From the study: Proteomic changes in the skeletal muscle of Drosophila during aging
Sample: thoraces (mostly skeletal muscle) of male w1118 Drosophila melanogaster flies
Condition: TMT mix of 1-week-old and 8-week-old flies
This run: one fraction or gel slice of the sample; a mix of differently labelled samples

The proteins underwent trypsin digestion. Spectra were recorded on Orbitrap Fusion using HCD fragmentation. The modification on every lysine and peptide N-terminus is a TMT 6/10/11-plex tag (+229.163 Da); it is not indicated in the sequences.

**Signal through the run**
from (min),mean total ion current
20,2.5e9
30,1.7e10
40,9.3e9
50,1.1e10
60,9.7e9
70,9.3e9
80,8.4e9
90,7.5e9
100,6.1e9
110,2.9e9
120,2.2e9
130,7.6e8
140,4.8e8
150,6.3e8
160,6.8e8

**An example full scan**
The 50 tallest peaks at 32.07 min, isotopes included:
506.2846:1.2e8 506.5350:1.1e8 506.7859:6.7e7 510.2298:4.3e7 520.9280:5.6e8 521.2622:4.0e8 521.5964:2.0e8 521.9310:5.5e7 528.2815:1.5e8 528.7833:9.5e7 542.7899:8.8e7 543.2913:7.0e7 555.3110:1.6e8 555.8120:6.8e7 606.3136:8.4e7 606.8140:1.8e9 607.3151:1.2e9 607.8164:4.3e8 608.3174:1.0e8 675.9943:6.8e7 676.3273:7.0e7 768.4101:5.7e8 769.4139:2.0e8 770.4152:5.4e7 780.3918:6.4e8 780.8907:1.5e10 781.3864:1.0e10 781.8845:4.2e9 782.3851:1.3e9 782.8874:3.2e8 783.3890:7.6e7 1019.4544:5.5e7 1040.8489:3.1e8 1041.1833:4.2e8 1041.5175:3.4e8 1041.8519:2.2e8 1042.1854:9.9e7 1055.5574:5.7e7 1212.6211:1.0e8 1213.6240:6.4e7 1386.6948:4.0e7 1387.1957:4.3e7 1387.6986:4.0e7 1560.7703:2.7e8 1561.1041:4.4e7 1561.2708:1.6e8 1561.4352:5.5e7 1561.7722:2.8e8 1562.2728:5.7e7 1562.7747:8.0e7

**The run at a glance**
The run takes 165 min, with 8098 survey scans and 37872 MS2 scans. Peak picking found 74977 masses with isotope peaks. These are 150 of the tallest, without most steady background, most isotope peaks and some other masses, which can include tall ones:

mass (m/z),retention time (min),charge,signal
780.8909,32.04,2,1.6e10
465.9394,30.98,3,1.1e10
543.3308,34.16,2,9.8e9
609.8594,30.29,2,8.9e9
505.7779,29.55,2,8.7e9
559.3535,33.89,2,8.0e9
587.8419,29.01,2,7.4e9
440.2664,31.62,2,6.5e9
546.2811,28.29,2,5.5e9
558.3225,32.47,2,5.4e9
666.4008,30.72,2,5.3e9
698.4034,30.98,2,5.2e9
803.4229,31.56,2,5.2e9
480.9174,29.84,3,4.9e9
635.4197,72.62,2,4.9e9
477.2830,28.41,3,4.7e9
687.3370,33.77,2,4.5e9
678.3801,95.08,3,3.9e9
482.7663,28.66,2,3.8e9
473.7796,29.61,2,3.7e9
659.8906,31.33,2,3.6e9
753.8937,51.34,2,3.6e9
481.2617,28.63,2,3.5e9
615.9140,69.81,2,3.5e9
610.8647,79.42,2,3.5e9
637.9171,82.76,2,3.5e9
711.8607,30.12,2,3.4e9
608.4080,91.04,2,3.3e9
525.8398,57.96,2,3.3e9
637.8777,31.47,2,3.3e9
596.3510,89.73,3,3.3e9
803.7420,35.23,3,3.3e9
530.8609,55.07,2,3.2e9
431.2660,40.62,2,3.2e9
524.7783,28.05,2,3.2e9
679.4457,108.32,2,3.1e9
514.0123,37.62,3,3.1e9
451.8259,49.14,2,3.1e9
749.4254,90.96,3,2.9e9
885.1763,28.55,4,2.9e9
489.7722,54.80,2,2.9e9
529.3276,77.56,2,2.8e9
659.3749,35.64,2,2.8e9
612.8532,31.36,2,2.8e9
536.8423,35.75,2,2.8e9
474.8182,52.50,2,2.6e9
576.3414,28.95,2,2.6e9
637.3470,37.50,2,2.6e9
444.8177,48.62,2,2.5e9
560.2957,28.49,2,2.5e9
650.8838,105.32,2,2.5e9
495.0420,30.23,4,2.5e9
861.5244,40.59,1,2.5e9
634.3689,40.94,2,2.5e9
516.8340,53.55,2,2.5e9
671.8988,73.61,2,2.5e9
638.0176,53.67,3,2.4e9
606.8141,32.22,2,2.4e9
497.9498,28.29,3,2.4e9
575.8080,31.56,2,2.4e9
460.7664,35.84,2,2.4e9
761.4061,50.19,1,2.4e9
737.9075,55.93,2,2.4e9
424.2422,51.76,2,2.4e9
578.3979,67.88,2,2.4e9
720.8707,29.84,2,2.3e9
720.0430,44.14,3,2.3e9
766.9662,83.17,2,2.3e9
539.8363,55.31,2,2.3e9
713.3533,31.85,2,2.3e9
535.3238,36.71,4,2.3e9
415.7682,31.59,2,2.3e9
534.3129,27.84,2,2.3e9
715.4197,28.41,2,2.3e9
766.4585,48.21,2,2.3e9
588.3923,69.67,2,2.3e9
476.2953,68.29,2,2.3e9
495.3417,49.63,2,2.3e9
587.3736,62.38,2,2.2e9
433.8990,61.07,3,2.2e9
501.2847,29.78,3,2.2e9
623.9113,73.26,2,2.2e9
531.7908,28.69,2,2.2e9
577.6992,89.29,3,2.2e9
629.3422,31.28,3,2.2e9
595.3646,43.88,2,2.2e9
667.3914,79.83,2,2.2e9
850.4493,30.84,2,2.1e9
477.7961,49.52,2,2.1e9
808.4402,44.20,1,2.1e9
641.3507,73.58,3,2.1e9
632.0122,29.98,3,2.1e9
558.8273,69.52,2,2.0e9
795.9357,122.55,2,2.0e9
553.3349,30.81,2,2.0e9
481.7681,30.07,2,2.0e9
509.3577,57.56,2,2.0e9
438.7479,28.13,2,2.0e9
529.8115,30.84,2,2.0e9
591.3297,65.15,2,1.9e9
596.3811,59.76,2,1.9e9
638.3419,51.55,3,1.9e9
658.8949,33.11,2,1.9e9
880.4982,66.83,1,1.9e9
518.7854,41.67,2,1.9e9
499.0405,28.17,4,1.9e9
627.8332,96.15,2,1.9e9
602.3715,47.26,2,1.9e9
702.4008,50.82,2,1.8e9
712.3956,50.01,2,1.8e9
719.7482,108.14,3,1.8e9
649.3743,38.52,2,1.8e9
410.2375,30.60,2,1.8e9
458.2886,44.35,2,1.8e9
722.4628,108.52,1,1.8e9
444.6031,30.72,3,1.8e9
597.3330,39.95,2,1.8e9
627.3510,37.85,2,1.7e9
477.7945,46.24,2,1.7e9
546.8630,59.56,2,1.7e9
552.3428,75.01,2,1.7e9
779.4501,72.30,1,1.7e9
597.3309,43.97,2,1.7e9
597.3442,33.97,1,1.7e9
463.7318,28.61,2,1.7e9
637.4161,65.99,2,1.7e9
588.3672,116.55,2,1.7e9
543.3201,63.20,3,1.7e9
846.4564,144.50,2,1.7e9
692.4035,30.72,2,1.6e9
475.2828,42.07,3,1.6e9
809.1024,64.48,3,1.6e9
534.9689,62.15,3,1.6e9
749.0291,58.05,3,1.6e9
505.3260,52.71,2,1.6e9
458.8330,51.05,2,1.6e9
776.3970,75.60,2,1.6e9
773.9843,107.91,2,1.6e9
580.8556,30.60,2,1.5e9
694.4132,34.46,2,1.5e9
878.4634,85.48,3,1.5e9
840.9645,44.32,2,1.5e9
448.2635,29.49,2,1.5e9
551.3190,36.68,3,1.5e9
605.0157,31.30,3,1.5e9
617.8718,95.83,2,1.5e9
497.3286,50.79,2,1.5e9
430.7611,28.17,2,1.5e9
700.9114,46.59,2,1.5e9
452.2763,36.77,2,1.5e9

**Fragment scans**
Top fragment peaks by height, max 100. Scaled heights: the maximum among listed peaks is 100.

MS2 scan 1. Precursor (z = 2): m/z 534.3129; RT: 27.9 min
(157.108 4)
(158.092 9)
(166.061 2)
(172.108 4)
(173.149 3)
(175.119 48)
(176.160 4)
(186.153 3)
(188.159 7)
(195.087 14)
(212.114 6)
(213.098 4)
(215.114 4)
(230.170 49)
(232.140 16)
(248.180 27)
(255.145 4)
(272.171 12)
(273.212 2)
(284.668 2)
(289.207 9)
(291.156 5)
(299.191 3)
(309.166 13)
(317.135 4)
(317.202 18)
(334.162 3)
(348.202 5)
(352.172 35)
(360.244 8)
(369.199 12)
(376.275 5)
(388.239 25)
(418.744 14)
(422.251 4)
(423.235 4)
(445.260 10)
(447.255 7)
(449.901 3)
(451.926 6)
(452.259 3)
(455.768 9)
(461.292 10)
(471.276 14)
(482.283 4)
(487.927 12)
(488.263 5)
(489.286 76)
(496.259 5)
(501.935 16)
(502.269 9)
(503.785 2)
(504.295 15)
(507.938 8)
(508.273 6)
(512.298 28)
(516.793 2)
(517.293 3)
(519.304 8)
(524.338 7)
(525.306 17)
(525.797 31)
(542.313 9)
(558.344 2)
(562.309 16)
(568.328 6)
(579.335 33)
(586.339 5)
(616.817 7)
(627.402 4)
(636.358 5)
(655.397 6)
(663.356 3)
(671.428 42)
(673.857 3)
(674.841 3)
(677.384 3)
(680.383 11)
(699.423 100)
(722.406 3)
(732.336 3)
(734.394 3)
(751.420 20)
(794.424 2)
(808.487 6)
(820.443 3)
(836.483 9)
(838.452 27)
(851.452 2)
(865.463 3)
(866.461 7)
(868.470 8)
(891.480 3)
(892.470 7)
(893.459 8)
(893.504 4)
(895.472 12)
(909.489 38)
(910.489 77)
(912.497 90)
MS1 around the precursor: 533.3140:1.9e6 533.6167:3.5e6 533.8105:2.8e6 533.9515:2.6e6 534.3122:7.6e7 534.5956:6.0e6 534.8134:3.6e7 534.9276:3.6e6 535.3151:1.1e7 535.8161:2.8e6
What each peak is: y1-H2O+ (157.11); y1-NH3+ (158.09); y1+ (175.12); internal HG (195.09); y2-NH3+ (215.11); cleaved tag (230.17); y2+ (232.14); a1+ (289.21); b1+ (317.20); internal PIH (348.20); y3-NH3+ (352.17); a2+ (360.24); y3+ (369.20); b2+ (388.24); b6++ (418.74); b7++ (447.26); a3+ (461.29); b3-H2O+ (471.28); y4+ (482.28); b3+ (489.29); p-H2O++ (525.31); p-NH3++ (525.80); a4+ (558.34); y5-NH3+ (562.31); b4-H2O+ (568.33); y5+ (579.34); b4+ (586.34); y6-NH3+ (663.36); a5+ (671.43); y6+ (680.38); b5+ (699.42); y7-NH3+ (734.39); y7+ (751.42); a6+ (808.49); b6+ (836.48); b7+ (893.50)
Peptide: SATPIHGR
How sure: near certain
Source protein: Stretchin-Mlck, isoform R (Strn-Mlck, A1ZA73)

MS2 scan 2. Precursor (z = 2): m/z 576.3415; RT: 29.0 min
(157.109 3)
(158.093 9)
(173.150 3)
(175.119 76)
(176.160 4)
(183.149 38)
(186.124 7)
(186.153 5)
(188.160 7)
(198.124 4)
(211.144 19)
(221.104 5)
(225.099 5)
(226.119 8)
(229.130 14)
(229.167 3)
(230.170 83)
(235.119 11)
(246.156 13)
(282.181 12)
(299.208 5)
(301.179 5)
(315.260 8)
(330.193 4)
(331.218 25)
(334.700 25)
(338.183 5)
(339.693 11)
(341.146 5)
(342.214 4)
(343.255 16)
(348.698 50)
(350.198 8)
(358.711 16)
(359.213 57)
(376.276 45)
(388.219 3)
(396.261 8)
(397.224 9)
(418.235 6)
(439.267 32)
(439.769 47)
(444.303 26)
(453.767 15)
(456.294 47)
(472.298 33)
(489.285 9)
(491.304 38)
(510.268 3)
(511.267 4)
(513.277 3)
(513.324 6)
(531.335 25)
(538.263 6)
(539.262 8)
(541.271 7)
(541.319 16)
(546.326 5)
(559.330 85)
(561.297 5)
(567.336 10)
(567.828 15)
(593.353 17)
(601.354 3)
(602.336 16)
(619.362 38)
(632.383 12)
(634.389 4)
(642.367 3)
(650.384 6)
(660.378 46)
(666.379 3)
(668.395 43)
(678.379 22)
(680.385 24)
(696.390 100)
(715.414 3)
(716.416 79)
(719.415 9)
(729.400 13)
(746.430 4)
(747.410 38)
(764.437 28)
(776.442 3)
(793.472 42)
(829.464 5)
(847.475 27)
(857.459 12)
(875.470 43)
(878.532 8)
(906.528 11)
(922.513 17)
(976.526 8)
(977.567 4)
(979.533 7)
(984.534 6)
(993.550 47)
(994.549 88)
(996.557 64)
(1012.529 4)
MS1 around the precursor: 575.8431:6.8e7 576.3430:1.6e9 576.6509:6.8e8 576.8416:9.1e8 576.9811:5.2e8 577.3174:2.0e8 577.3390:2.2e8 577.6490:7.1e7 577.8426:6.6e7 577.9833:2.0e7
What each peak is: y1-H2O+ (157.11); y1-NH3+ (158.09); y1+ (175.12); internal PI-CO (183.15); internal PI (211.14); internal SH (225.10); y2-NH3+ (229.13); cleaved tag (230.17); internal HP (235.12); y2+ (246.16); internal PIA (282.18); a1+ (331.22); internal LSH (338.18); b4-H2O++ (339.69); y3-NH3+ (342.21); b4++ (348.70); b1+ (359.21); b5-H2O++ (388.22); b5++ (397.22); y4-NH3+ (439.27); a2+ (444.30); b6++ (453.77); y4+ (456.29); b2+ (472.30); b7++ (489.29); a3+ (531.34); b3-H2O+ (541.32); b3+ (559.33); p-H2O++ (567.34); p-NH3++ (567.83); y5+ (593.35); a4+ (668.40); b4-H2O+ (678.38); y6+ (680.39); b4+ (696.39); y7-NH3+ (776.44); y7+ (793.47); a6+ (878.53); b6+ (906.53); b7+ (977.57)
Peptide: ELSHPIAR
How sure: near certain
Source protein: GM14349p (anon-WO0153538.36, Q9VAC1)

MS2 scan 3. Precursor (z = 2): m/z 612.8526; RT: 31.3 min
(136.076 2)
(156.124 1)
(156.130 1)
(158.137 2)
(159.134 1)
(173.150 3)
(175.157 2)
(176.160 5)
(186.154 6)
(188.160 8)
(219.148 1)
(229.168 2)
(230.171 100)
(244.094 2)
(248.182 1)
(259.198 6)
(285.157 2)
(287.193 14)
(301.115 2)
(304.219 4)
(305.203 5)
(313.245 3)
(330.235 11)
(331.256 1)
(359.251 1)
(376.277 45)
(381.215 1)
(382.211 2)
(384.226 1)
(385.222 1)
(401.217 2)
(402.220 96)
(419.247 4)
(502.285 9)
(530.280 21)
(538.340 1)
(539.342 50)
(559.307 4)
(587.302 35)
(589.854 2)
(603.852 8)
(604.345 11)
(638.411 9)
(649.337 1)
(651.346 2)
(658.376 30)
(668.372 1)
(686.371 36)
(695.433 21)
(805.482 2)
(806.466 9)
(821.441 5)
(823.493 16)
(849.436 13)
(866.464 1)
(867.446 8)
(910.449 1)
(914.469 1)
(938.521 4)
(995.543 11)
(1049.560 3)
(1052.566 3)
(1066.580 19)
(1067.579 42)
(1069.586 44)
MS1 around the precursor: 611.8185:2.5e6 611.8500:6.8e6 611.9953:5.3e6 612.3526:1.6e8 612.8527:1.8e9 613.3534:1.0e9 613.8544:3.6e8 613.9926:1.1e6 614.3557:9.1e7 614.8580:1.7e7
What each peak is: imm. Y (136.08); cleaved tag (230.17); internal DQ (244.09); a1+ (259.20); internal QGV (285.16); b1+ (287.19); internal DQG (301.12); y1-NH3+ (359.25); y1+ (376.28); b2+ (402.22); a3+ (502.29); b3+ (530.28); y2+ (539.34); a4+ (559.31); b4+ (587.30); p-H2O++ (603.85); p-NH3++ (604.35); y3+ (638.41); a5+ (658.38); b5+ (686.37); y4+ (695.43); y5-NH3+ (806.47); a6+ (821.44); y5+ (823.49); b6+ (849.44); y6+ (938.52)
Peptide: GDQGVYK
How sure: near certain
Source protein: Protein Obscurin (Obsc, A8DYP0)

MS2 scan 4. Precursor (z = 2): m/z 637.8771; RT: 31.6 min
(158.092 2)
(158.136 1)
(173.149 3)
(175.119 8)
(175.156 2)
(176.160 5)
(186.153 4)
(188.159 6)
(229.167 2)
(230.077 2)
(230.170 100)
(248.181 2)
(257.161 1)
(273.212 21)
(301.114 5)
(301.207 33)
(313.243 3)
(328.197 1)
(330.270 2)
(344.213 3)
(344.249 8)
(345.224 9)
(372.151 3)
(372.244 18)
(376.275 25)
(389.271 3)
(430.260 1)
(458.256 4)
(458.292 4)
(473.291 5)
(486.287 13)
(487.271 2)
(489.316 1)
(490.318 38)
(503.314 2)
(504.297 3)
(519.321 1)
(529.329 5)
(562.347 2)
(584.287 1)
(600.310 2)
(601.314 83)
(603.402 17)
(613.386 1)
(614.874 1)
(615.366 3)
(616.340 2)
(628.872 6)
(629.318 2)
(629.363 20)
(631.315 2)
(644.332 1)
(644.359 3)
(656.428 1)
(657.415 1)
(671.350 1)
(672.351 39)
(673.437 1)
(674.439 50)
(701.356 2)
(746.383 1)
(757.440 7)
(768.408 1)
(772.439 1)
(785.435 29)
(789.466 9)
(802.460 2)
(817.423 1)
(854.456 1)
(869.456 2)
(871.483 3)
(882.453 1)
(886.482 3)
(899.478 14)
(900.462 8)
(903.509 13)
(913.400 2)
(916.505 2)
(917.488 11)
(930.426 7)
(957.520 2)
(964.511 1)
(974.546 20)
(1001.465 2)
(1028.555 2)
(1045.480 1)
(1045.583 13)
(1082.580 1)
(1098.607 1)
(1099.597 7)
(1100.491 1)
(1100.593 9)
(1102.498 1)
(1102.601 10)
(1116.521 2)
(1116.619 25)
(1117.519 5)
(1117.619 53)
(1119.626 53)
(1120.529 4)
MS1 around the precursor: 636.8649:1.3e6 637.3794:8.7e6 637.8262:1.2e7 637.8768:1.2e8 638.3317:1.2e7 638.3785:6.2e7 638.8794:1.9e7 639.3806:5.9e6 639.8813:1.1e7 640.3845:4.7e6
What each peak is: internal ND (230.08); cleaved tag (230.17); a1+ (273.21); internal AND (301.11); b1+ (301.21); a2+ (344.25); internal ANDA (372.15); b2+ (372.24); y1+ (376.28); a3+ (458.29); y2-NH3+ (473.29); b3+ (486.29); y2+ (490.32); b4-NH3+ (584.29); b4+ (601.31); y3+ (603.40); p-H2O++ (628.87); p-NH3++ (629.36); a5+ (644.36); y4-H2O+ (656.43); y4-NH3+ (657.42); b5+ (672.35); y4+ (674.44); a6+ (757.44); b6-NH3+ (768.41); y5-NH3+ (772.44); b6+ (785.44); y5+ (789.47); a7+ (871.48); b7-NH3+ (882.45); y6-NH3+ (886.48); b7+ (899.48); y6+ (903.51); y7-NH3+ (957.52); y7+ (974.55)
Peptide: AANDAINK
How sure: near certain
Source protein: RH51979p (CG1648, Q8IGD2)
Probable co-eluting peptide: NNWGNDAVR [z=2] - y1+ (175.12); y3+ (345.22); b2+ (458.26); y6+ (631.32); b3+ (644.33); b4+ (701.36); b6+ (930.43); b7+ (1001.47)

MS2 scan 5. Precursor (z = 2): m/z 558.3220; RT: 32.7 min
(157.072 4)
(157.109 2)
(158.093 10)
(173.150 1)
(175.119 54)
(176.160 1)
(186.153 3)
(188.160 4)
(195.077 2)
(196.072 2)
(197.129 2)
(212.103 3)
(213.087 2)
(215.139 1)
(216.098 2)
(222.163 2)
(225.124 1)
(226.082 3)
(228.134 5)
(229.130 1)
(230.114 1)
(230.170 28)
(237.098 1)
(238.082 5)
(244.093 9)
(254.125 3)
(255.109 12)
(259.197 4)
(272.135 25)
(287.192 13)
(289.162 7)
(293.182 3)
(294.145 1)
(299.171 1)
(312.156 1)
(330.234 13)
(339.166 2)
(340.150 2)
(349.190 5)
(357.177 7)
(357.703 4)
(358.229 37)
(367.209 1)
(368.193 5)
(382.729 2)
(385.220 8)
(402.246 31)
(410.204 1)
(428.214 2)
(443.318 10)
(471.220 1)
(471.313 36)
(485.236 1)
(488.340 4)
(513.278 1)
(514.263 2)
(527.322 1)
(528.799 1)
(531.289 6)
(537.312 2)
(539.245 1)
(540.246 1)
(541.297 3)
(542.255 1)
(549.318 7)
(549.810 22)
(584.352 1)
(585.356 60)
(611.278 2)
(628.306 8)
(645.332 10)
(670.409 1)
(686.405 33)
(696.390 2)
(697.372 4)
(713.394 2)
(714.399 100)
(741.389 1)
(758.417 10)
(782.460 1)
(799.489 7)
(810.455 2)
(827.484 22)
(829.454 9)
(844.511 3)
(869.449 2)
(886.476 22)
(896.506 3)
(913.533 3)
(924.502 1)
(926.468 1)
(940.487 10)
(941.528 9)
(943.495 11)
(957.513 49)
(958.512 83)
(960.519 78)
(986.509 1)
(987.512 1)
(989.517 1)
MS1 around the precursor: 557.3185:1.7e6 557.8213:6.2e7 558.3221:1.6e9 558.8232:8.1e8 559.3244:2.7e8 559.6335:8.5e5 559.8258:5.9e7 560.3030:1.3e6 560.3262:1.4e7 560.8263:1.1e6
What each peak is: y1-H2O+ (157.11); y1-NH3+ (158.09); y1+ (175.12); internal NE-CO (216.10); internal NE-H2O (226.08); internal IN (228.13); cleaved tag (230.17); internal NE (244.09); a1+ (259.20); y2-NH3+ (272.14); b1+ (287.19); y2+ (289.16); internal AIN (299.17); a2+ (330.23); internal INE-H2O (339.17); internal INE (357.18); b2+ (358.23); y3-NH3+ (385.22); y3+ (402.25); internal AINE (428.21); a3+ (443.32); internal NELN (471.22); b3+ (471.31); y4-H2O+ (513.28); y4-NH3+ (514.26); y4+ (531.29); p-H2O++ (549.32); p-NH3++ (549.81); b4+ (585.36); y5-NH3+ (628.31); y5+ (645.33); a5+ (686.41); b5-H2O+ (696.39); b5-NH3+ (697.37); b5+ (714.40); y6-NH3+ (741.39); y6+ (758.42); a6+ (799.49); b6-NH3+ (810.46); b6+ (827.48); y7+ (829.45); a7+ (913.53); b7-NH3+ (924.50); b7+ (941.53)
Peptide: GAINELNR
How sure: near certain
Source protein: Paramyosin, long form (Prm, P35415)

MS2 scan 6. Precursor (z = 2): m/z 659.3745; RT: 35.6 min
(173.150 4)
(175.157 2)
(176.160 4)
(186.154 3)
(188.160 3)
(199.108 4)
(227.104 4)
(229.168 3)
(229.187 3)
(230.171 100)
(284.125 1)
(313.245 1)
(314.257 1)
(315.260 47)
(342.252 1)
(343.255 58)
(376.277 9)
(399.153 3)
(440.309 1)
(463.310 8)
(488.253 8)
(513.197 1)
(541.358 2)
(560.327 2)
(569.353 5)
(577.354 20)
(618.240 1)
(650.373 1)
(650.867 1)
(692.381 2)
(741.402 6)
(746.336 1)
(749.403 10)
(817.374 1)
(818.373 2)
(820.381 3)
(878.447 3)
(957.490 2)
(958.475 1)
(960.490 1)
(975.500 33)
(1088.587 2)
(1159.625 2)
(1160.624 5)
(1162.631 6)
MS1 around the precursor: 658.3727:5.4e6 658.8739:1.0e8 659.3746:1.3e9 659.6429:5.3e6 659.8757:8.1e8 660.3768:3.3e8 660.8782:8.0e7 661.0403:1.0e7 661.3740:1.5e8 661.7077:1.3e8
What each peak is: internal PE-CO (199.11); internal PE (227.10); cleaved tag (230.17); internal PEG (284.13); a1+ (315.26); b1+ (343.26); y1+ (376.28); internal PEGD (399.15); b2+ (440.31); y2+ (463.31); y7++ (488.25); internal PEGDN (513.20); a3+ (541.36); y3-NH3+ (560.33); b3+ (569.35); y3+ (577.35); p-H2O++ (650.37); p-NH3++ (650.87); y4+ (692.38); b5+ (741.40); y5+ (749.40); y6+ (878.45); y7-H2O+ (957.49); y7-NH3+ (958.48); y7+ (975.50)
Peptide: LPEGDNSK
How sure: near certain
Source protein: Bent, isoform I (bt, L0MN91)

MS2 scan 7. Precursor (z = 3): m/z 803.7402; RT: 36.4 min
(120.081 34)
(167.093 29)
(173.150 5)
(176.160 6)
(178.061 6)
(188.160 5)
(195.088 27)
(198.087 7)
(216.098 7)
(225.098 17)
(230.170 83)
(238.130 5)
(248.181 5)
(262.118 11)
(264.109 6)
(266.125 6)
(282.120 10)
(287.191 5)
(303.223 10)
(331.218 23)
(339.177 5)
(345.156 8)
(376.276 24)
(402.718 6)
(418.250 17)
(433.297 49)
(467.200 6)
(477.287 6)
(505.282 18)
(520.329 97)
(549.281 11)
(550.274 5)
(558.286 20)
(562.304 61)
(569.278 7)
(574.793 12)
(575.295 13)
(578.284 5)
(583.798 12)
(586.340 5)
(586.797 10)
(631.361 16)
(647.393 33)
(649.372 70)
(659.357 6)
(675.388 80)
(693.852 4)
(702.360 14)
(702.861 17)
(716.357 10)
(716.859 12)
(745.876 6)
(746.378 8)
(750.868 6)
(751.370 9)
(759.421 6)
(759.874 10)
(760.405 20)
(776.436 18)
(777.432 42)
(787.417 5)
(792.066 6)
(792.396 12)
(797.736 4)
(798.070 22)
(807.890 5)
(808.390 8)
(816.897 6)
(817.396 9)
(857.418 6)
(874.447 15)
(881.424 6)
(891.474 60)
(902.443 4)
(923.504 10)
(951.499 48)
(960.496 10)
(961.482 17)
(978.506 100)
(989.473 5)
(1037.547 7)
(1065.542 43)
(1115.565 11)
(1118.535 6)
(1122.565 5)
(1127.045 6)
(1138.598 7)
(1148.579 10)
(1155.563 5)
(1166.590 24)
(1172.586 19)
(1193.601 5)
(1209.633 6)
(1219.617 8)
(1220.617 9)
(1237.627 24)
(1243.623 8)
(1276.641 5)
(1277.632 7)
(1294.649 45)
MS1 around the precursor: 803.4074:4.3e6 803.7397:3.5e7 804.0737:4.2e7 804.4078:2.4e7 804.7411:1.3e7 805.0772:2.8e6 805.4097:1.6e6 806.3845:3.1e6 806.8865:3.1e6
What each peak is: imm. F (120.08); internal GH-CO (167.09); internal GH (195.09); internal NT-H2O (198.09); internal NT (216.10); internal HS (225.10); cleaved tag (230.17); internal FN (262.12); internal GHS-H2O (264.11); internal AGH (266.13); internal GHS (282.12); a1+ (303.22); b1+ (331.22); y1+ (376.28); b2+ (418.25); y2+ (433.30); internal HSNQ (467.20); a3+ (477.29); b3+ (505.28); y3+ (520.33); y8-H2O++ (549.28); y8++ (558.29); b4+ (562.30); y9-NH3++ (578.28); y9++ (586.80); y4-H2O+ (631.36); a5+ (647.39); y4+ (649.37); b5+ (675.39); b12++ (716.36); b12++ iso1 (716.86); b13-H2O++ (750.87); b13-H2O++ iso1 (751.37); y5-H2O+ (759.42); b13++ (759.87); y5-NH3+ (760.41); y5+ (777.43); p-H2O+++ (797.74); p-NH3+++ (798.07); b14-H2O++ (807.89); b14-H2O++ iso1 (808.39); b14++ (816.90); b14++ iso1 (817.40); y6-NH3+ (874.45); y6+ (891.47); a7+ (923.50); b7+ (951.50); y7-H2O+ (960.50); y7-NH3+ (961.48); y7+ (978.51); a8+ (1037.55); b8+ (1065.54); y8+ (1115.57); a9+ (1138.60); b9-H2O+ (1148.58); y9-NH3+ (1155.56); b9+ (1166.59); y9+ (1172.59); a10+ (1209.63); b10-H2O+ (1219.62); b10-H2O+ iso1 (1220.62); b10+ (1237.63); y10+ (1243.62); b11-H2O+ (1276.64); b11-NH3+ (1277.63); b11+ (1294.65)
Peptide: TSSGIEFNTAGHSNQESGK
How sure: near certain
Source protein: Voltage-dependent anion-selective channel (porin, Q94920)

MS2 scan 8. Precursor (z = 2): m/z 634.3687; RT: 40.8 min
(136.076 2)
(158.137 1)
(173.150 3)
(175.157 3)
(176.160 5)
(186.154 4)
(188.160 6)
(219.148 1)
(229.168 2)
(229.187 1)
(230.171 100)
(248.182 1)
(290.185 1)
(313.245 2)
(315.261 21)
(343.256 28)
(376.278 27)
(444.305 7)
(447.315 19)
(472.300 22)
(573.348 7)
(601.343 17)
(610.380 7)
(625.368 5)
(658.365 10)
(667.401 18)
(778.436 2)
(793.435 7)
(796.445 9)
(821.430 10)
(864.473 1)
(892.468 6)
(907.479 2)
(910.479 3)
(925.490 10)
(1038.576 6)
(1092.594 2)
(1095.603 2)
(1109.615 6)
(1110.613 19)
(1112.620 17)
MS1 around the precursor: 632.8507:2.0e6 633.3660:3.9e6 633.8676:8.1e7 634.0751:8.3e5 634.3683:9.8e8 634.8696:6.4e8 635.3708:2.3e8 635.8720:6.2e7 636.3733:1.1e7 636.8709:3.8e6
What each peak is: imm. Y (136.08); cleaved tag (230.17); a1+ (315.26); b1+ (343.26); y1+ (376.28); a2+ (444.31); y2+ (447.32); b2+ (472.30); a3+ (573.35); b3+ (601.34); y3+ (610.38); p-H2O++ (625.37); b4+ (658.37); y4+ (667.40); y5-H2O+ (778.44); a5+ (793.44); y5+ (796.45); b5+ (821.43); a6+ (864.47); b6+ (892.47); y6-H2O+ (907.48); y6+ (925.49)
Peptide: LEEGYAK
How sure: near certain
Source protein: Arginine kinase 1 (Argk1, P48610)

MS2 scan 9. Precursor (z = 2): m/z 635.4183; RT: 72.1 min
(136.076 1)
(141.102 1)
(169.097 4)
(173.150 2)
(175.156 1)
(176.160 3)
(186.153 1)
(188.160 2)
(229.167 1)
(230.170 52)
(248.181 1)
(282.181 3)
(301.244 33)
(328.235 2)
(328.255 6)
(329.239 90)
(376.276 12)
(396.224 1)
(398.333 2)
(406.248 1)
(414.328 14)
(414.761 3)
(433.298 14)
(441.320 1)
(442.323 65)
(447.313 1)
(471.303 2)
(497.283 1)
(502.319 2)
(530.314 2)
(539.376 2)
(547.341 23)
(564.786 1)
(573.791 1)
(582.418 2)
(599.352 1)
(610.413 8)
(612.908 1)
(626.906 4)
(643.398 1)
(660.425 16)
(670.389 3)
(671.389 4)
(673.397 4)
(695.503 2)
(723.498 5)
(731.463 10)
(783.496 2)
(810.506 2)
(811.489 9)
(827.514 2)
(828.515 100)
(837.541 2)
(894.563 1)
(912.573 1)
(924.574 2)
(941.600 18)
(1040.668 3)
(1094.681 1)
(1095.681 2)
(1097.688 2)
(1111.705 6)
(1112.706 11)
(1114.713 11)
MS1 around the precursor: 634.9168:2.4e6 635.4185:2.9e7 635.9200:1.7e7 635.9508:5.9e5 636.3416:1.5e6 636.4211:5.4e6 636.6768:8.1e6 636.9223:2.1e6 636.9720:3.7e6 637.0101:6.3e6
What each peak is: internal PA-CO (141.10); internal PA (169.10); cleaved tag (230.17); internal IPA (282.18); a1+ (301.24); b1+ (329.24); y1+ (376.28); internal PALN (396.22); y6-NH3++ (406.25); a2+ (414.33); y6++ (414.76); y2+ (433.30); b2+ (442.32); y7++ (471.30); y3-NH3+ (530.31); b3+ (539.38); y3+ (547.34); a4+ (582.42); b4+ (610.41); p-NH3++ (626.91); y4-NH3+ (643.40); y4+ (660.43); a5+ (695.50); b5+ (723.50); y5+ (731.46); y6-NH3+ (811.49); y6+ (828.52); b6+ (837.54); b7+ (894.56); y7-NH3+ (924.57); y7+ (941.60)
Peptide: VIPALNGK
How sure: near certain
Source protein: Glyceraldehyde-3-phosphate dehydrogenase 1 (Gapdh1, P07486) (or a close relative)

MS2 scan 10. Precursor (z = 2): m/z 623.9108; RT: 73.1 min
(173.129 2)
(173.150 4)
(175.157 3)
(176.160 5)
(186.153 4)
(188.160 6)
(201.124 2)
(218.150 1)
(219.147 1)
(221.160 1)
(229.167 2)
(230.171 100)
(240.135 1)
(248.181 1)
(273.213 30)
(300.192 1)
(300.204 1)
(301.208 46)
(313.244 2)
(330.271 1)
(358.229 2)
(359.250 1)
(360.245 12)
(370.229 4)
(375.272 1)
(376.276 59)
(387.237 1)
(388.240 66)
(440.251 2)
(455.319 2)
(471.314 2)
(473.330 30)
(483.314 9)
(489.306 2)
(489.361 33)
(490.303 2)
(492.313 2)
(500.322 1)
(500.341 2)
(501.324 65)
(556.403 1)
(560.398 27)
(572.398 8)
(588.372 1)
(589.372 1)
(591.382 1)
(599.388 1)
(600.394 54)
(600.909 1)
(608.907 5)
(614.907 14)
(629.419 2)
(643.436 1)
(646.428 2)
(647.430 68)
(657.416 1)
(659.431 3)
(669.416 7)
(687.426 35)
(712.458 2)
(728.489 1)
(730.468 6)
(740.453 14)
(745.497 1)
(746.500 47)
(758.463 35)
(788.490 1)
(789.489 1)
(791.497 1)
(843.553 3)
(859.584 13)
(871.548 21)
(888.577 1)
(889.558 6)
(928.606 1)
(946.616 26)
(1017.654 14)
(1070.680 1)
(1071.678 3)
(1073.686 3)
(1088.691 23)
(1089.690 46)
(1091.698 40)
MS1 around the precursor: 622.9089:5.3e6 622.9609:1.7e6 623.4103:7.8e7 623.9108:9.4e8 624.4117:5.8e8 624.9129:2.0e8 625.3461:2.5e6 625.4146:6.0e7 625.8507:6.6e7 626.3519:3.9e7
What each peak is: internal SI-CO (173.13); internal SI (201.12); cleaved tag (230.17); a1+ (273.21); internal SIV (300.19); b1+ (301.21); y1-NH3+ (359.25); a2+ (360.25); b2-H2O+ (370.23); y1+ (376.28); b2+ (388.24); a3+ (473.33); b3-H2O+ (483.31); y2+ (489.36); b3+ (501.32); y3+ (560.40); a4+ (572.40); b4+ (600.39); p-H2O++ (614.91); y4-H2O+ (629.42); y4+ (647.43); a5+ (659.43); b5-H2O+ (669.42); b5+ (687.43); y5-H2O+ (728.49); a6+ (730.47); b6-H2O+ (740.45); y5+ (746.50); b6+ (758.46); a7+ (843.55); y6+ (859.58); b7+ (871.55); y7-H2O+ (928.61); y7+ (946.62)
Peptide: ASIVSALK
How sure: near certain
Source protein: PDZ and LIM domain protein Zasp (Zasp52, A1ZA47)

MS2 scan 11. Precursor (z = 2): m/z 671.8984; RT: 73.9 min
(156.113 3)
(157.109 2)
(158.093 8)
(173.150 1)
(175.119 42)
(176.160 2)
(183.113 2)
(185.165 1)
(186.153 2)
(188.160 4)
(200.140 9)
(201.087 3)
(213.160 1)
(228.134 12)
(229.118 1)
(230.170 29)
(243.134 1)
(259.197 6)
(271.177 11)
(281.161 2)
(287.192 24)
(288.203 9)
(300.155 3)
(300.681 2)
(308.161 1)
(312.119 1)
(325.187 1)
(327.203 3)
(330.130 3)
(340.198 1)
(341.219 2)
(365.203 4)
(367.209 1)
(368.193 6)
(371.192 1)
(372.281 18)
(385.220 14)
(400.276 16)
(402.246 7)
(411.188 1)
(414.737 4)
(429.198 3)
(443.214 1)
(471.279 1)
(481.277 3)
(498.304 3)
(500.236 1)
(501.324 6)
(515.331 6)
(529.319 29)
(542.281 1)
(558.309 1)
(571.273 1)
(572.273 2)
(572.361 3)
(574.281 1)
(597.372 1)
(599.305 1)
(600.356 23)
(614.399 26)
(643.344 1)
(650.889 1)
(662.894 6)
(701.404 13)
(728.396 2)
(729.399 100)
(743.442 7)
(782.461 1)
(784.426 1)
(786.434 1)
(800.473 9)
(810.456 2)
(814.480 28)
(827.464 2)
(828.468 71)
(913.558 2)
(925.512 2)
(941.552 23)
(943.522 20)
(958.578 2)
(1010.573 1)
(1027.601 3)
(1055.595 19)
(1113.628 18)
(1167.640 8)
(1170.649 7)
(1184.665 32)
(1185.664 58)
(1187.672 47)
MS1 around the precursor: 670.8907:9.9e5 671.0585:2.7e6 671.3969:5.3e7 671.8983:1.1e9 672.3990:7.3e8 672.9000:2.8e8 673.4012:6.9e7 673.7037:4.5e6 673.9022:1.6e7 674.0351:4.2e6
What each peak is: y1-H2O+ (157.11); y1-NH3+ (158.09); y1+ (175.12); internal VI-CO (185.17); internal IN-CO (200.14); internal EA (201.09); internal VI (213.16); internal IN (228.13); internal EV (229.12); cleaved tag (230.17); internal IE (243.13); a1+ (259.20); y2-NH3+ (271.18); b1+ (287.19); y2+ (288.20); internal AEV (300.16); internal EAE-H2O (312.12); internal VIN (327.20); internal EAE (330.13); internal INL (341.22); a2+ (372.28); y3-NH3+ (385.22); b2+ (400.28); y3+ (402.25); internal EAEV (429.20); internal IEAE (443.21); y4-NH3+ (498.30); a3+ (501.32); y4+ (515.33); b3+ (529.32); a4+ (572.36); y5-NH3+ (597.37); b4+ (600.36); y5+ (614.40); p-H2O++ (662.89); a5+ (701.40); b5+ (729.40); y6+ (743.44); a6+ (800.47); b6-H2O+ (810.46); y7+ (814.48); b6+ (828.47); a7+ (913.56); y8-H2O+ (925.51); b7+ (941.55); y8+ (943.52); a8+ (1027.60); b8+ (1055.60)
Peptide: GIEAEVINLR
How sure: near certain
Source protein: Pyruvate dehydrogenase E1 component subunit beta, mitochondrial (Pdhb, Q7K5K3)

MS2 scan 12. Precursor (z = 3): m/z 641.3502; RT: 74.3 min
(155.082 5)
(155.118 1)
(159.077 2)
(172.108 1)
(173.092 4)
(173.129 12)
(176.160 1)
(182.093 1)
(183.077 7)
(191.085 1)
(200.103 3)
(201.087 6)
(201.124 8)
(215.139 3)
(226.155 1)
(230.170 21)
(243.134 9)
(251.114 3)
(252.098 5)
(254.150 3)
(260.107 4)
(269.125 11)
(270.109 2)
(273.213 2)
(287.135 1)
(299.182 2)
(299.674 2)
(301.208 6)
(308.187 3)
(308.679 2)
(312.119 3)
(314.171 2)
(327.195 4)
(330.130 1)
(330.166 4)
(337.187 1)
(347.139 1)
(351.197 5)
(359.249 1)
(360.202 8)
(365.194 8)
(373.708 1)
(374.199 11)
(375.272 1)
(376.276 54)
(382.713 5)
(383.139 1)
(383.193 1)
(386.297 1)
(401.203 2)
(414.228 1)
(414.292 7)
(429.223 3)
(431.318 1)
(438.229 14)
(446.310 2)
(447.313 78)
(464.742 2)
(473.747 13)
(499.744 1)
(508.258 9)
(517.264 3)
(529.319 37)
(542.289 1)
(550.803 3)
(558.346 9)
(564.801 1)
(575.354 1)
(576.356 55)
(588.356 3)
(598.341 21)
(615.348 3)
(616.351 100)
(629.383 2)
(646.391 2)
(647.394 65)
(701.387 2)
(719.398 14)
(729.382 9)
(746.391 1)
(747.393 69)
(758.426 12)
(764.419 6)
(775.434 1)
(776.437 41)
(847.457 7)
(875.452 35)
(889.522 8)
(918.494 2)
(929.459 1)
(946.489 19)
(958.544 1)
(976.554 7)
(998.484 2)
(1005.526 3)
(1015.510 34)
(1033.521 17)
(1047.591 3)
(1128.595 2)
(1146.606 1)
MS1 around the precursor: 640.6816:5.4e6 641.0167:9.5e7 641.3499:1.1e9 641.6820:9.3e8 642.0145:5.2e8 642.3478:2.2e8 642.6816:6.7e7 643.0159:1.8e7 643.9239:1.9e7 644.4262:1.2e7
What each peak is: internal AS (159.08); internal QA-CO (172.11); internal EA-CO (173.09); internal SL-CO (173.13); internal EA-H2O (183.08); internal QA (200.10); internal EA (201.09); internal SL (201.12); internal LE-CO (215.14); cleaved tag (230.17); internal LE (243.13); internal MQ (260.11); internal QAS-H2O (269.13); a1+ (273.21); internal QAS (287.14); b1+ (301.21); internal EAE-H2O (312.12); internal LEA (314.17); internal EAE (330.13); internal SLE (330.17); internal SMQ (347.14); y1-NH3+ (359.25); y1+ (376.28); a2+ (386.30); internal ASLE (401.20); b2+ (414.29); y2+ (447.31); b3+ (529.32); y3-H2O+ (558.35); y3+ (576.36); a4+ (588.36); b4-H2O+ (598.34); b4+ (616.35); y4-H2O+ (629.38); y4+ (647.39); a5+ (719.40); b5-H2O+ (729.38); b5+ (747.39); y5-H2O+ (758.43); y5+ (776.44); a6+ (847.46); b6+ (875.45); y6+ (889.52); a7+ (918.49); b7-NH3+ (929.46); b7+ (946.49); y7-H2O+ (958.54); y7+ (976.55); a8+ (1005.53); b8-H2O+ (1015.51); b8+ (1033.52); y8+ (1047.59); b9-H2O+ (1128.60); b9+ (1146.61)
Peptide: ALDSMQASLEAEAK
How sure: near certain
Source protein: Myosin heavy chain, muscle (Mhc, P05661)

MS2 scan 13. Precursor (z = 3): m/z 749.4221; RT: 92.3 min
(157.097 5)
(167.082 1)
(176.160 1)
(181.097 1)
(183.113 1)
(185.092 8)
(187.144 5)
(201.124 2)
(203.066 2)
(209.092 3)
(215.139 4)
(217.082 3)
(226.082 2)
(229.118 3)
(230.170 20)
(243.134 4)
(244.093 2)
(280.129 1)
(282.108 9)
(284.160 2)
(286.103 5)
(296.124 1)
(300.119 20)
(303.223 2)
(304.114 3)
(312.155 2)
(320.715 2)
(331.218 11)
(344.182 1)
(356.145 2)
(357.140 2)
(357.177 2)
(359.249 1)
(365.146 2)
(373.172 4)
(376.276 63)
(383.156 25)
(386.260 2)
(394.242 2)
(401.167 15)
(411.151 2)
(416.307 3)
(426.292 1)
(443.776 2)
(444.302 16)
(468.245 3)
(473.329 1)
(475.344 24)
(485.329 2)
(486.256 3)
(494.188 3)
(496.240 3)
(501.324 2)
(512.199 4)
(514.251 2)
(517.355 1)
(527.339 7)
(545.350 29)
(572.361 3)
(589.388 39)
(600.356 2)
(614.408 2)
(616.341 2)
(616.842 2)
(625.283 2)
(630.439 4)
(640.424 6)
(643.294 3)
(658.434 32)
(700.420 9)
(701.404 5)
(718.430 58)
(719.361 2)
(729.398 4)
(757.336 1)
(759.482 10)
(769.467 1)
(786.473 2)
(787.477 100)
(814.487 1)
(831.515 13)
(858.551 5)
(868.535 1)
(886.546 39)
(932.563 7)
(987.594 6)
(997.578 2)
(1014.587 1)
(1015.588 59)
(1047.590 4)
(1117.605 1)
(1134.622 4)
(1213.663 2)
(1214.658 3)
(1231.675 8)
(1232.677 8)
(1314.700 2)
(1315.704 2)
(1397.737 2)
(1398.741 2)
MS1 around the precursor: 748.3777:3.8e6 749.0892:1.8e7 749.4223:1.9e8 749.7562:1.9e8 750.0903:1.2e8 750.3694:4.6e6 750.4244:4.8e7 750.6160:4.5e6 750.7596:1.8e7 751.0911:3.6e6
What each peak is: internal PS-CO (157.10); internal PS-H2O (167.08); internal PS (185.09); internal IT-CO (187.14); internal EV-CO (201.12); internal SD (203.07); internal IT (215.14); internal DT (217.08); internal EN-H2O (226.08); internal EV (229.12); cleaved tag (230.17); internal LE (243.13); internal EN (244.09); internal PSD-H2O (282.11); internal SDT-H2O (286.10); internal PSD (300.12); a1+ (303.22); internal SDT (304.11); b1+ (331.22); internal TLE (344.18); internal IEN (357.18); y1-NH3+ (359.25); y1+ (376.28); internal PSDT (401.17); a2+ (416.31); b2-H2O+ (426.29); b2+ (444.30); y2+ (475.34); internal PSDTI (514.25); a3+ (517.36); b3-H2O+ (527.34); b3+ (545.35); y3-NH3+ (572.36); y3+ (589.39); y9++ (616.34); y9++ iso1 (616.84); a4+ (630.44); b4-H2O+ (640.42); internal PSDTIE (643.29); b4+ (658.43); y4-H2O+ (700.42); y4-NH3+ (701.40); y4+ (718.43); a5+ (759.48); b5-H2O+ (769.47); b5+ (787.48); y5-NH3+ (814.49); y5+ (831.52); a6+ (858.55); b6-H2O+ (868.54); b6+ (886.55); y6+ (932.56); a7+ (987.59); b7-H2O+ (997.58); b7+ (1015.59); y7+ (1047.59); y8-NH3+ (1117.61); y8+ (1134.62); y9-H2O+ (1213.66); y9-NH3+ (1214.66); y9+ (1231.68); y9+ iso1 (1232.68); b10+ (1314.70); b10+ iso1 (1315.70); b11-H2O+ (1397.74); b11-H2O+ iso1 (1398.74)
Peptide: TITLEVEPSDTIENVK
How sure: near certain
Source protein: Ubiquitin-ribosomal protein eL40 fusion protein (RpL40, P18101) (or a close relative)

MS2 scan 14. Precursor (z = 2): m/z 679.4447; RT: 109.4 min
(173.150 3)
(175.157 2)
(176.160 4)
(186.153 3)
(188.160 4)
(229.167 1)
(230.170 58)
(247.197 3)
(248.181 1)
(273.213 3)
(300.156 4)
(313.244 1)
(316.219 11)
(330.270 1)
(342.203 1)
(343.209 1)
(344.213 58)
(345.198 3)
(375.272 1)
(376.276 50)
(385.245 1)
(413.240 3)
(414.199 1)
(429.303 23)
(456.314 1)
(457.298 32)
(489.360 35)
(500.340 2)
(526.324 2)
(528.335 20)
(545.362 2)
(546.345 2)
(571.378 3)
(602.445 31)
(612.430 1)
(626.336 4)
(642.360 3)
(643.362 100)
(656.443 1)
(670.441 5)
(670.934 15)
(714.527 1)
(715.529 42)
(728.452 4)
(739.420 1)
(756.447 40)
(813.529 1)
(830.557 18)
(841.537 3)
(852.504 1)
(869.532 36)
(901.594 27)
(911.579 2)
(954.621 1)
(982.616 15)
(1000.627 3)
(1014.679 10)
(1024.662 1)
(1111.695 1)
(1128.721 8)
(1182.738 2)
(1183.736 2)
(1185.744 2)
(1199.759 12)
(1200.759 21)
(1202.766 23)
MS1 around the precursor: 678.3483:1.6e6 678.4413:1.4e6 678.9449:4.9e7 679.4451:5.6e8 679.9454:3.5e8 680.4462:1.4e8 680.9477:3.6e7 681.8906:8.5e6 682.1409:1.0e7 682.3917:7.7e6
What each peak is: cleaved tag (230.17); internal IAD (300.16); a1+ (316.22); internal DIL (342.20); b1+ (344.21); y1+ (376.28); internal IADI (413.24); a2+ (429.30); b2+ (457.30); y2+ (489.36); a3+ (500.34); b3+ (528.34); y3+ (602.45); b4-NH3+ (626.34); b4+ (643.36); p-H2O++ (670.44); p-NH3++ (670.93); y4+ (715.53); a5+ (728.45); b5-NH3+ (739.42); b5+ (756.45); y5-NH3+ (813.53); y5+ (830.56); a6+ (841.54); b6-NH3+ (852.50); b6+ (869.53); y6+ (901.59); a7+ (954.62); b7+ (982.62); y7+ (1014.68)
Peptide: NIADILLK
How sure: near certain
Source protein: Glycogen phosphorylase (Glyp, Q9XTL9)

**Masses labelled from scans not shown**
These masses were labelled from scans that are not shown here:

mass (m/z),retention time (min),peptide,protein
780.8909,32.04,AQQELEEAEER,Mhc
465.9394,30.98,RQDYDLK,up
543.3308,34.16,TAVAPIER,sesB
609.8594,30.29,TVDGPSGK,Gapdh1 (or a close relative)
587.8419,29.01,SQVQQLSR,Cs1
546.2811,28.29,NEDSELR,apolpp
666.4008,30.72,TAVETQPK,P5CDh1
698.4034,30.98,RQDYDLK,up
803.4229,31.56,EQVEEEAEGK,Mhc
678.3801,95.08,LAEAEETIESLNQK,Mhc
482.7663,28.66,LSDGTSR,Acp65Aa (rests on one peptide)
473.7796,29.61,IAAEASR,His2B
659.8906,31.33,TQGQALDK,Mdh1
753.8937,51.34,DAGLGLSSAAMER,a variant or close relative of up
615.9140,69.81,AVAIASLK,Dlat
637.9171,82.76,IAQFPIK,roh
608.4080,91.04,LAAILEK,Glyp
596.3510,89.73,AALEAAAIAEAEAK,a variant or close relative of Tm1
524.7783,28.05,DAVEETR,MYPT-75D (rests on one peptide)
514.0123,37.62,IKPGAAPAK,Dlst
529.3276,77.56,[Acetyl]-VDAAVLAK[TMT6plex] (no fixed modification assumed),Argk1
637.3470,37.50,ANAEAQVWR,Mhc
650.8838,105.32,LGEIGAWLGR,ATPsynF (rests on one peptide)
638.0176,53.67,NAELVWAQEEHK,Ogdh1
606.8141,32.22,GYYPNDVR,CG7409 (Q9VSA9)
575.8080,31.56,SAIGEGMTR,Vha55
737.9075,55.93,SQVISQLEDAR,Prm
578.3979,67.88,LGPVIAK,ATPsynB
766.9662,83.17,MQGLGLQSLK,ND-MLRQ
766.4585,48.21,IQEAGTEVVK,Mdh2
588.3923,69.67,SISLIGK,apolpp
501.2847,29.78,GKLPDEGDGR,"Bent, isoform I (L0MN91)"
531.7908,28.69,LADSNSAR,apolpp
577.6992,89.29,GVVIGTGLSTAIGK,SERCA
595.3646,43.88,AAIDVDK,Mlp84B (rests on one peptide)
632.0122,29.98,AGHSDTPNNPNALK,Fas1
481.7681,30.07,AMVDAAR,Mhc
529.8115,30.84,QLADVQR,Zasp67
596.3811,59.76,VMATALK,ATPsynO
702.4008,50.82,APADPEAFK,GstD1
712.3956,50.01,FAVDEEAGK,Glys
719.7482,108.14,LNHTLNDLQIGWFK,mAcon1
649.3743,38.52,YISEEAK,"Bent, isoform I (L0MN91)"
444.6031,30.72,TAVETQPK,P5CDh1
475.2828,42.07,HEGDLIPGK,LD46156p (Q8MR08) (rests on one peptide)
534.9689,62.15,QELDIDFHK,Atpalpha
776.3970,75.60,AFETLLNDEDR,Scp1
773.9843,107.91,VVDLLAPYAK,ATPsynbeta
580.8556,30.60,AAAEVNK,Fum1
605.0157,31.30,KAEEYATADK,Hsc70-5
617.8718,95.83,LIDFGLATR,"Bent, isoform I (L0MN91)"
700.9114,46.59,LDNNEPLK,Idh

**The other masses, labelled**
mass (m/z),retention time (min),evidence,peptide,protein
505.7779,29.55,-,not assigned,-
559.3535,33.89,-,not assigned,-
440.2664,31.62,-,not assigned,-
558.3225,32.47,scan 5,GAINELNR,Prm
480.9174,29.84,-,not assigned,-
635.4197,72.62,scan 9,VIPALNGK,Gapdh1 (or a close relative)
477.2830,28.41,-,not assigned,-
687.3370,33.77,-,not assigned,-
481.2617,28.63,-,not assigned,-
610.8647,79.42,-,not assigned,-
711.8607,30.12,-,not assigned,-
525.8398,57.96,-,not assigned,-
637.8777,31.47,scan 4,AANDAINK,RH51979p (Q8IGD2)
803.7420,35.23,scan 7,TSSGIEFNTAGHSNQESGK,porin
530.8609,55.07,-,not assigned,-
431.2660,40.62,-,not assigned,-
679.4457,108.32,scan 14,NIADILLK,Glyp
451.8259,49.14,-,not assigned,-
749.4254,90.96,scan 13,TITLEVEPSDTIENVK,RpL40 (or a close relative)
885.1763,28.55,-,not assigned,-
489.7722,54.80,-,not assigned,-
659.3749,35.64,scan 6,LPEGDNSK,"Bent, isoform I (L0MN91)"
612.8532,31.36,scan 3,GDQGVYK,Obsc
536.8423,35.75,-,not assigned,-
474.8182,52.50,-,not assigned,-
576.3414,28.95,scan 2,ELSHPIAR,GM14349p (Q9VAC1)
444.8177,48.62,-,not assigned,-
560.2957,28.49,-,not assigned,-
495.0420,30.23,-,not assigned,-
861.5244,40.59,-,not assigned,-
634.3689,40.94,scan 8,LEEGYAK,Argk1
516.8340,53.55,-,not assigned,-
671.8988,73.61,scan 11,GIEAEVINLR,Pdhb
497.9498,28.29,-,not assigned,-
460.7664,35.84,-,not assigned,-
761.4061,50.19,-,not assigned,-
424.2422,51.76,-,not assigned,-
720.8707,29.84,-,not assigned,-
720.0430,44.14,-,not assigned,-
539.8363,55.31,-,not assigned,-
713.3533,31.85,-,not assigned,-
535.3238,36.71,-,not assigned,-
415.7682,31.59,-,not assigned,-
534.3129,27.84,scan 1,SATPIHGR,Strn-Mlck
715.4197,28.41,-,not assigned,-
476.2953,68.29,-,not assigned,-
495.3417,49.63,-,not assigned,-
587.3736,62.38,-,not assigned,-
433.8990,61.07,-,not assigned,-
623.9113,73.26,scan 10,ASIVSALK,Zasp52
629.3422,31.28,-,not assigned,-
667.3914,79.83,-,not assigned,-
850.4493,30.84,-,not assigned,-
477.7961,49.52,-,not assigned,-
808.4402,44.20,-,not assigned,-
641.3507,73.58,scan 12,ALDSMQASLEAEAK,Mhc
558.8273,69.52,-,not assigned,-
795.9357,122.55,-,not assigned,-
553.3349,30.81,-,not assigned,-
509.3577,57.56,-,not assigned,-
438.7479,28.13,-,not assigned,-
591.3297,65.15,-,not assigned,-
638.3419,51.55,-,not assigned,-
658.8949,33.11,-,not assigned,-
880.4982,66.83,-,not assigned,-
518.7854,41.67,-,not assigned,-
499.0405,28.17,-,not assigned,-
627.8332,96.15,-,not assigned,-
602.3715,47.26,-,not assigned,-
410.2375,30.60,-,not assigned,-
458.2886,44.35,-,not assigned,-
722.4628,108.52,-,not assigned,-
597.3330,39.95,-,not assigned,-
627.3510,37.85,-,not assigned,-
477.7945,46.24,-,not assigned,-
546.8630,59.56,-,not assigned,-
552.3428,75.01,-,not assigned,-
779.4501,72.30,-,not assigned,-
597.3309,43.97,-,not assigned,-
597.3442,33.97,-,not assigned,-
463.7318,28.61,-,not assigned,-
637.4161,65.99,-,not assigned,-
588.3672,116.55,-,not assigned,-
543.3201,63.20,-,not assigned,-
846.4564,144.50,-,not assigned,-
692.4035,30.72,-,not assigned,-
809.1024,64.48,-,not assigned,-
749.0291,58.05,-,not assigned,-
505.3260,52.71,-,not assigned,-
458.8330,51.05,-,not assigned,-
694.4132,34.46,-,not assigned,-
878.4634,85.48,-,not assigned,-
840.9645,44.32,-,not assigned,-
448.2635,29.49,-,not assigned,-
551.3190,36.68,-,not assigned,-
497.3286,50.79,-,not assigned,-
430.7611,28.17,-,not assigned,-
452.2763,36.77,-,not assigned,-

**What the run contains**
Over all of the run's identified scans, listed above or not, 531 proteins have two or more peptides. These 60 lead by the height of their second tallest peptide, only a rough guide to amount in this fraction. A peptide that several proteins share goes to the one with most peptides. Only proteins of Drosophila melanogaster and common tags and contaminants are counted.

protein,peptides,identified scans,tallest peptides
"Myosin heavy chain, muscle (Mhc, P05661)",57,318,1.6e10 5.2e9 3.9e9
"Glyceraldehyde-3-phosphate dehydrogenase 1 (Gapdh1, P07486)",5,17,8.9e9 4.9e9 6.7e7
"Troponin T, skeletal muscle (up, P19351)",8,73,1.1e10 3.6e9 3.8e8
"Glycogen phosphorylase (Glyp, Q9XTL9)",7,37,3.3e9 3.1e9 1.8e8
"Histone H2B (His2B, P02283)",3,113,3.7e9 2.7e9 3.5e8
"Arginine kinase 1 (Argk1, P48610)",5,86,2.8e9 2.5e9 1.0e9
"Paramyosin, long form (Prm, P35415)",11,38,5.4e9 2.4e9 1.0e9
"Apolipophorins (apolpp, Q9V496)",19,34,5.5e9 2.3e9 2.2e9
"Bent, isoform I (bt, L0MN91)",25,94,2.8e9 2.2e9 1.8e9
"2-oxoglutarate dehydrogenase, mitochondrial (Ogdh1, Q8IQQ0)",7,107,2.4e9 1.5e9 2.3e8
"Isocitrate dehydrogenase [NADP] (Idh, B7Z0E0)",5,80,1.9e9 1.5e9 8.4e8
"GEO09626p1 (ND-MLRQ, Q8SYJ2)",3,114,2.3e9 1.3e9 1.7e8
"Stretchin-Mlck, isoform R (Strn-Mlck, A1ZA73)",12,34,2.3e9 1.1e9 6.3e8
"Pyruvate kinase (Pyk, O62619)",7,32,2.2e9 1.0e9 8.0e8
"Heat shock 70 kDa protein cognate 5 (Hsc70-5, P29845)",6,16,1.5e9 1.0e9 4.4e8
"PDZ and LIM domain protein Zasp (Zasp52, A1ZA47)",4,12,2.2e9 1.0e9 1.0e8
"Fatty acid synthase (FASN1, B7Z001)",9,30,1.2e9 9.4e8 7.8e8
"Uncharacterized protein CG45076 (CG45076, C0HK92)",3,20,1.2e9 8.6e8 1.2e7
"Titin (sls, Q9I7U4)",47,136,1.2e9 8.2e8 7.5e8
"Trifunctional enzyme subunit alpha, mitochondrial (Mtpalpha, Q9V397)",4,10,1.1e9 7.8e8 1.2e8
"Elongation factor Tu (EfTuM, Q86NS6)",3,35,1.2e9 7.6e8 1.5e7
"RH51979p (CG1648, Q8IGD2)",4,8,3.3e9 7.6e8 5.3e8
"HL08109p (Acaa, Q9VL70)",2,10,9.4e8 7.5e8
"Fasciclin-1 (Fas1, P10674)",5,8,2.1e9 7.4e8 4.0e6
"Aconitate hydratase, mitochondrial (mAcon1, Q9VIE8)",6,34,1.8e9 6.7e8 1.8e8
"dihydrolipoyllysine-residue acetyltransferase (Dlat, Q9VM14)",4,23,3.5e9 6.6e8 3.0e8
"Isoform A of Tropomyosin-1, isoforms 9A/A/B (Tm1, P06754-2) (or a close relative)",3,6,1.1e9 5.8e8 3.2e6
"Alpha-actinin, sarcomeric (Actn, P18091)",11,22,8.3e8 5.7e8 1.4e8
"Ubiquitin-ribosomal protein eL40 fusion protein (RpL40, P18101) (or a close relative)",2,32,2.9e9 5.3e8
"Spectrin alpha chain (alpha-Spec, P13395)",12,22,5.5e8 5.3e8 3.7e8
"Z band alternatively spliced PDZ-motif protein 67, isoform G (Zasp67, Q9VT49)",3,9,2.0e9 5.1e8 3.0e7
"FI04487p (Kyat, Q8SXC2)",2,5,5.8e8 5.0e8
"Lamin Dm0 (Lam, P08928)",5,7,7.1e8 4.9e8 2.3e8
"Bifunctional phosphoribosylaminoimidazole carboxylase/phosphoribosylaminoimidazole succinocarboxamide synthetase (Paics, Q9I7S8)",3,7,8.2e8 4.9e8 3.8e7
"Electrogenic aspartate/glutamate antiporter Aralar, mitochondrial (Aralar, Q9VA73)",6,12,5.0e8 4.7e8 4.5e7
"Short-chain specific acyl-CoA dehydrogenase, mitochondrial (Arc42, Q9VDT1)",4,8,7.5e8 4.5e8 2.4e8
"Glycerol-3-phosphate dehydrogenase (Gpo1, Q7K569)",6,34,7.2e8 4.4e8 2.9e8
"Short stop, isoform H (shot, A1Z9J3)",17,34,6.3e8 4.2e8 3.8e8
"Calcium-transporting ATPase sarcoplasmic/endoplasmic reticulum type (SERCA, P22700)",10,103,2.2e9 4.0e8 2.0e8
"Electron transfer flavoprotein subunit beta (Etfb, Q8MR58)",3,36,1.4e9 4.0e8 7.2e6
"CD109 antigen (Tep2, Q9NFV7)",3,5,3.9e8 3.8e8 1.4e7
"Aldehyde dehydrogenase type III, isoform Q (Aldh-III, A0A0C4DHC8)",4,20,7.2e8 3.7e8 2.4e8
"Hsc70Cb, isoform G (Hsp110, M9MSL3)",3,6,5.2e8 3.7e8 4.8e6
"Multifunctional fusion protein (P5CDh1, Q8T3P0)",3,70,5.3e9 3.2e8 8.4e7
"HL08110p (Zasp66, Q9VSN2)",3,5,3.7e8 3.0e8 8.1e6
"LD37516p (Dmel\CG11771, Q9VC06)",4,10,5.3e8 2.9e8 2.3e8
"Protein bangles and beads (bnb, P29746)",4,8,7.1e8 2.9e8 2.0e8
Cytoplasmic aconitate hydratase (C7LA95),3,17,7.0e8 2.8e8 3.9e7
"Pyruvate dehydrogenase E1 component subunit beta, mitochondrial (Pdhb, Q7K5K3)",5,16,2.5e9 2.8e8 1.9e7
"Dehydrogenase/reductase 4 (Dhrs4, Q9VRJ4)",2,7,3.3e8 2.7e8
"Microtubule-associated protein futsch (futsch, Q9W596)",12,25,2.9e8 2.5e8 2.1e8
"Mf5 protein (Mf, Q9VFC7)",4,16,4.0e8 2.4e8 2.5e7
"Spectrin beta chain (beta-Spec, Q00963)",9,17,1.1e9 2.3e8 1.8e8
"GH08978p (Dmel\CG10126, Q86PF4)",2,13,2.4e8 2.3e8
"ATP synthase subunit b, mitochondrial (ATPsynB, Q94516)",4,12,2.4e9 2.3e8 2.0e8
"Probable cytochrome P450 6d5 (Cyp6d5, Q9VFP1)",3,6,4.5e8 2.2e8 5.2e7
"Muscle-specific protein 300 kDa (Msp300, M9MRD1)",22,42,3.0e8 2.1e8 2.0e8
"Leucine-rich PPR motif-containing protein, mitochondrial (bsf, Q9VJ86)",2,6,9.5e8 2.1e8
"TEP1-F (Tep4, M9PDR0)",6,13,2.8e8 2.0e8 1.7e8
"Neuroglian (Nrg, P20241)",2,5,2.6e8 2.0e8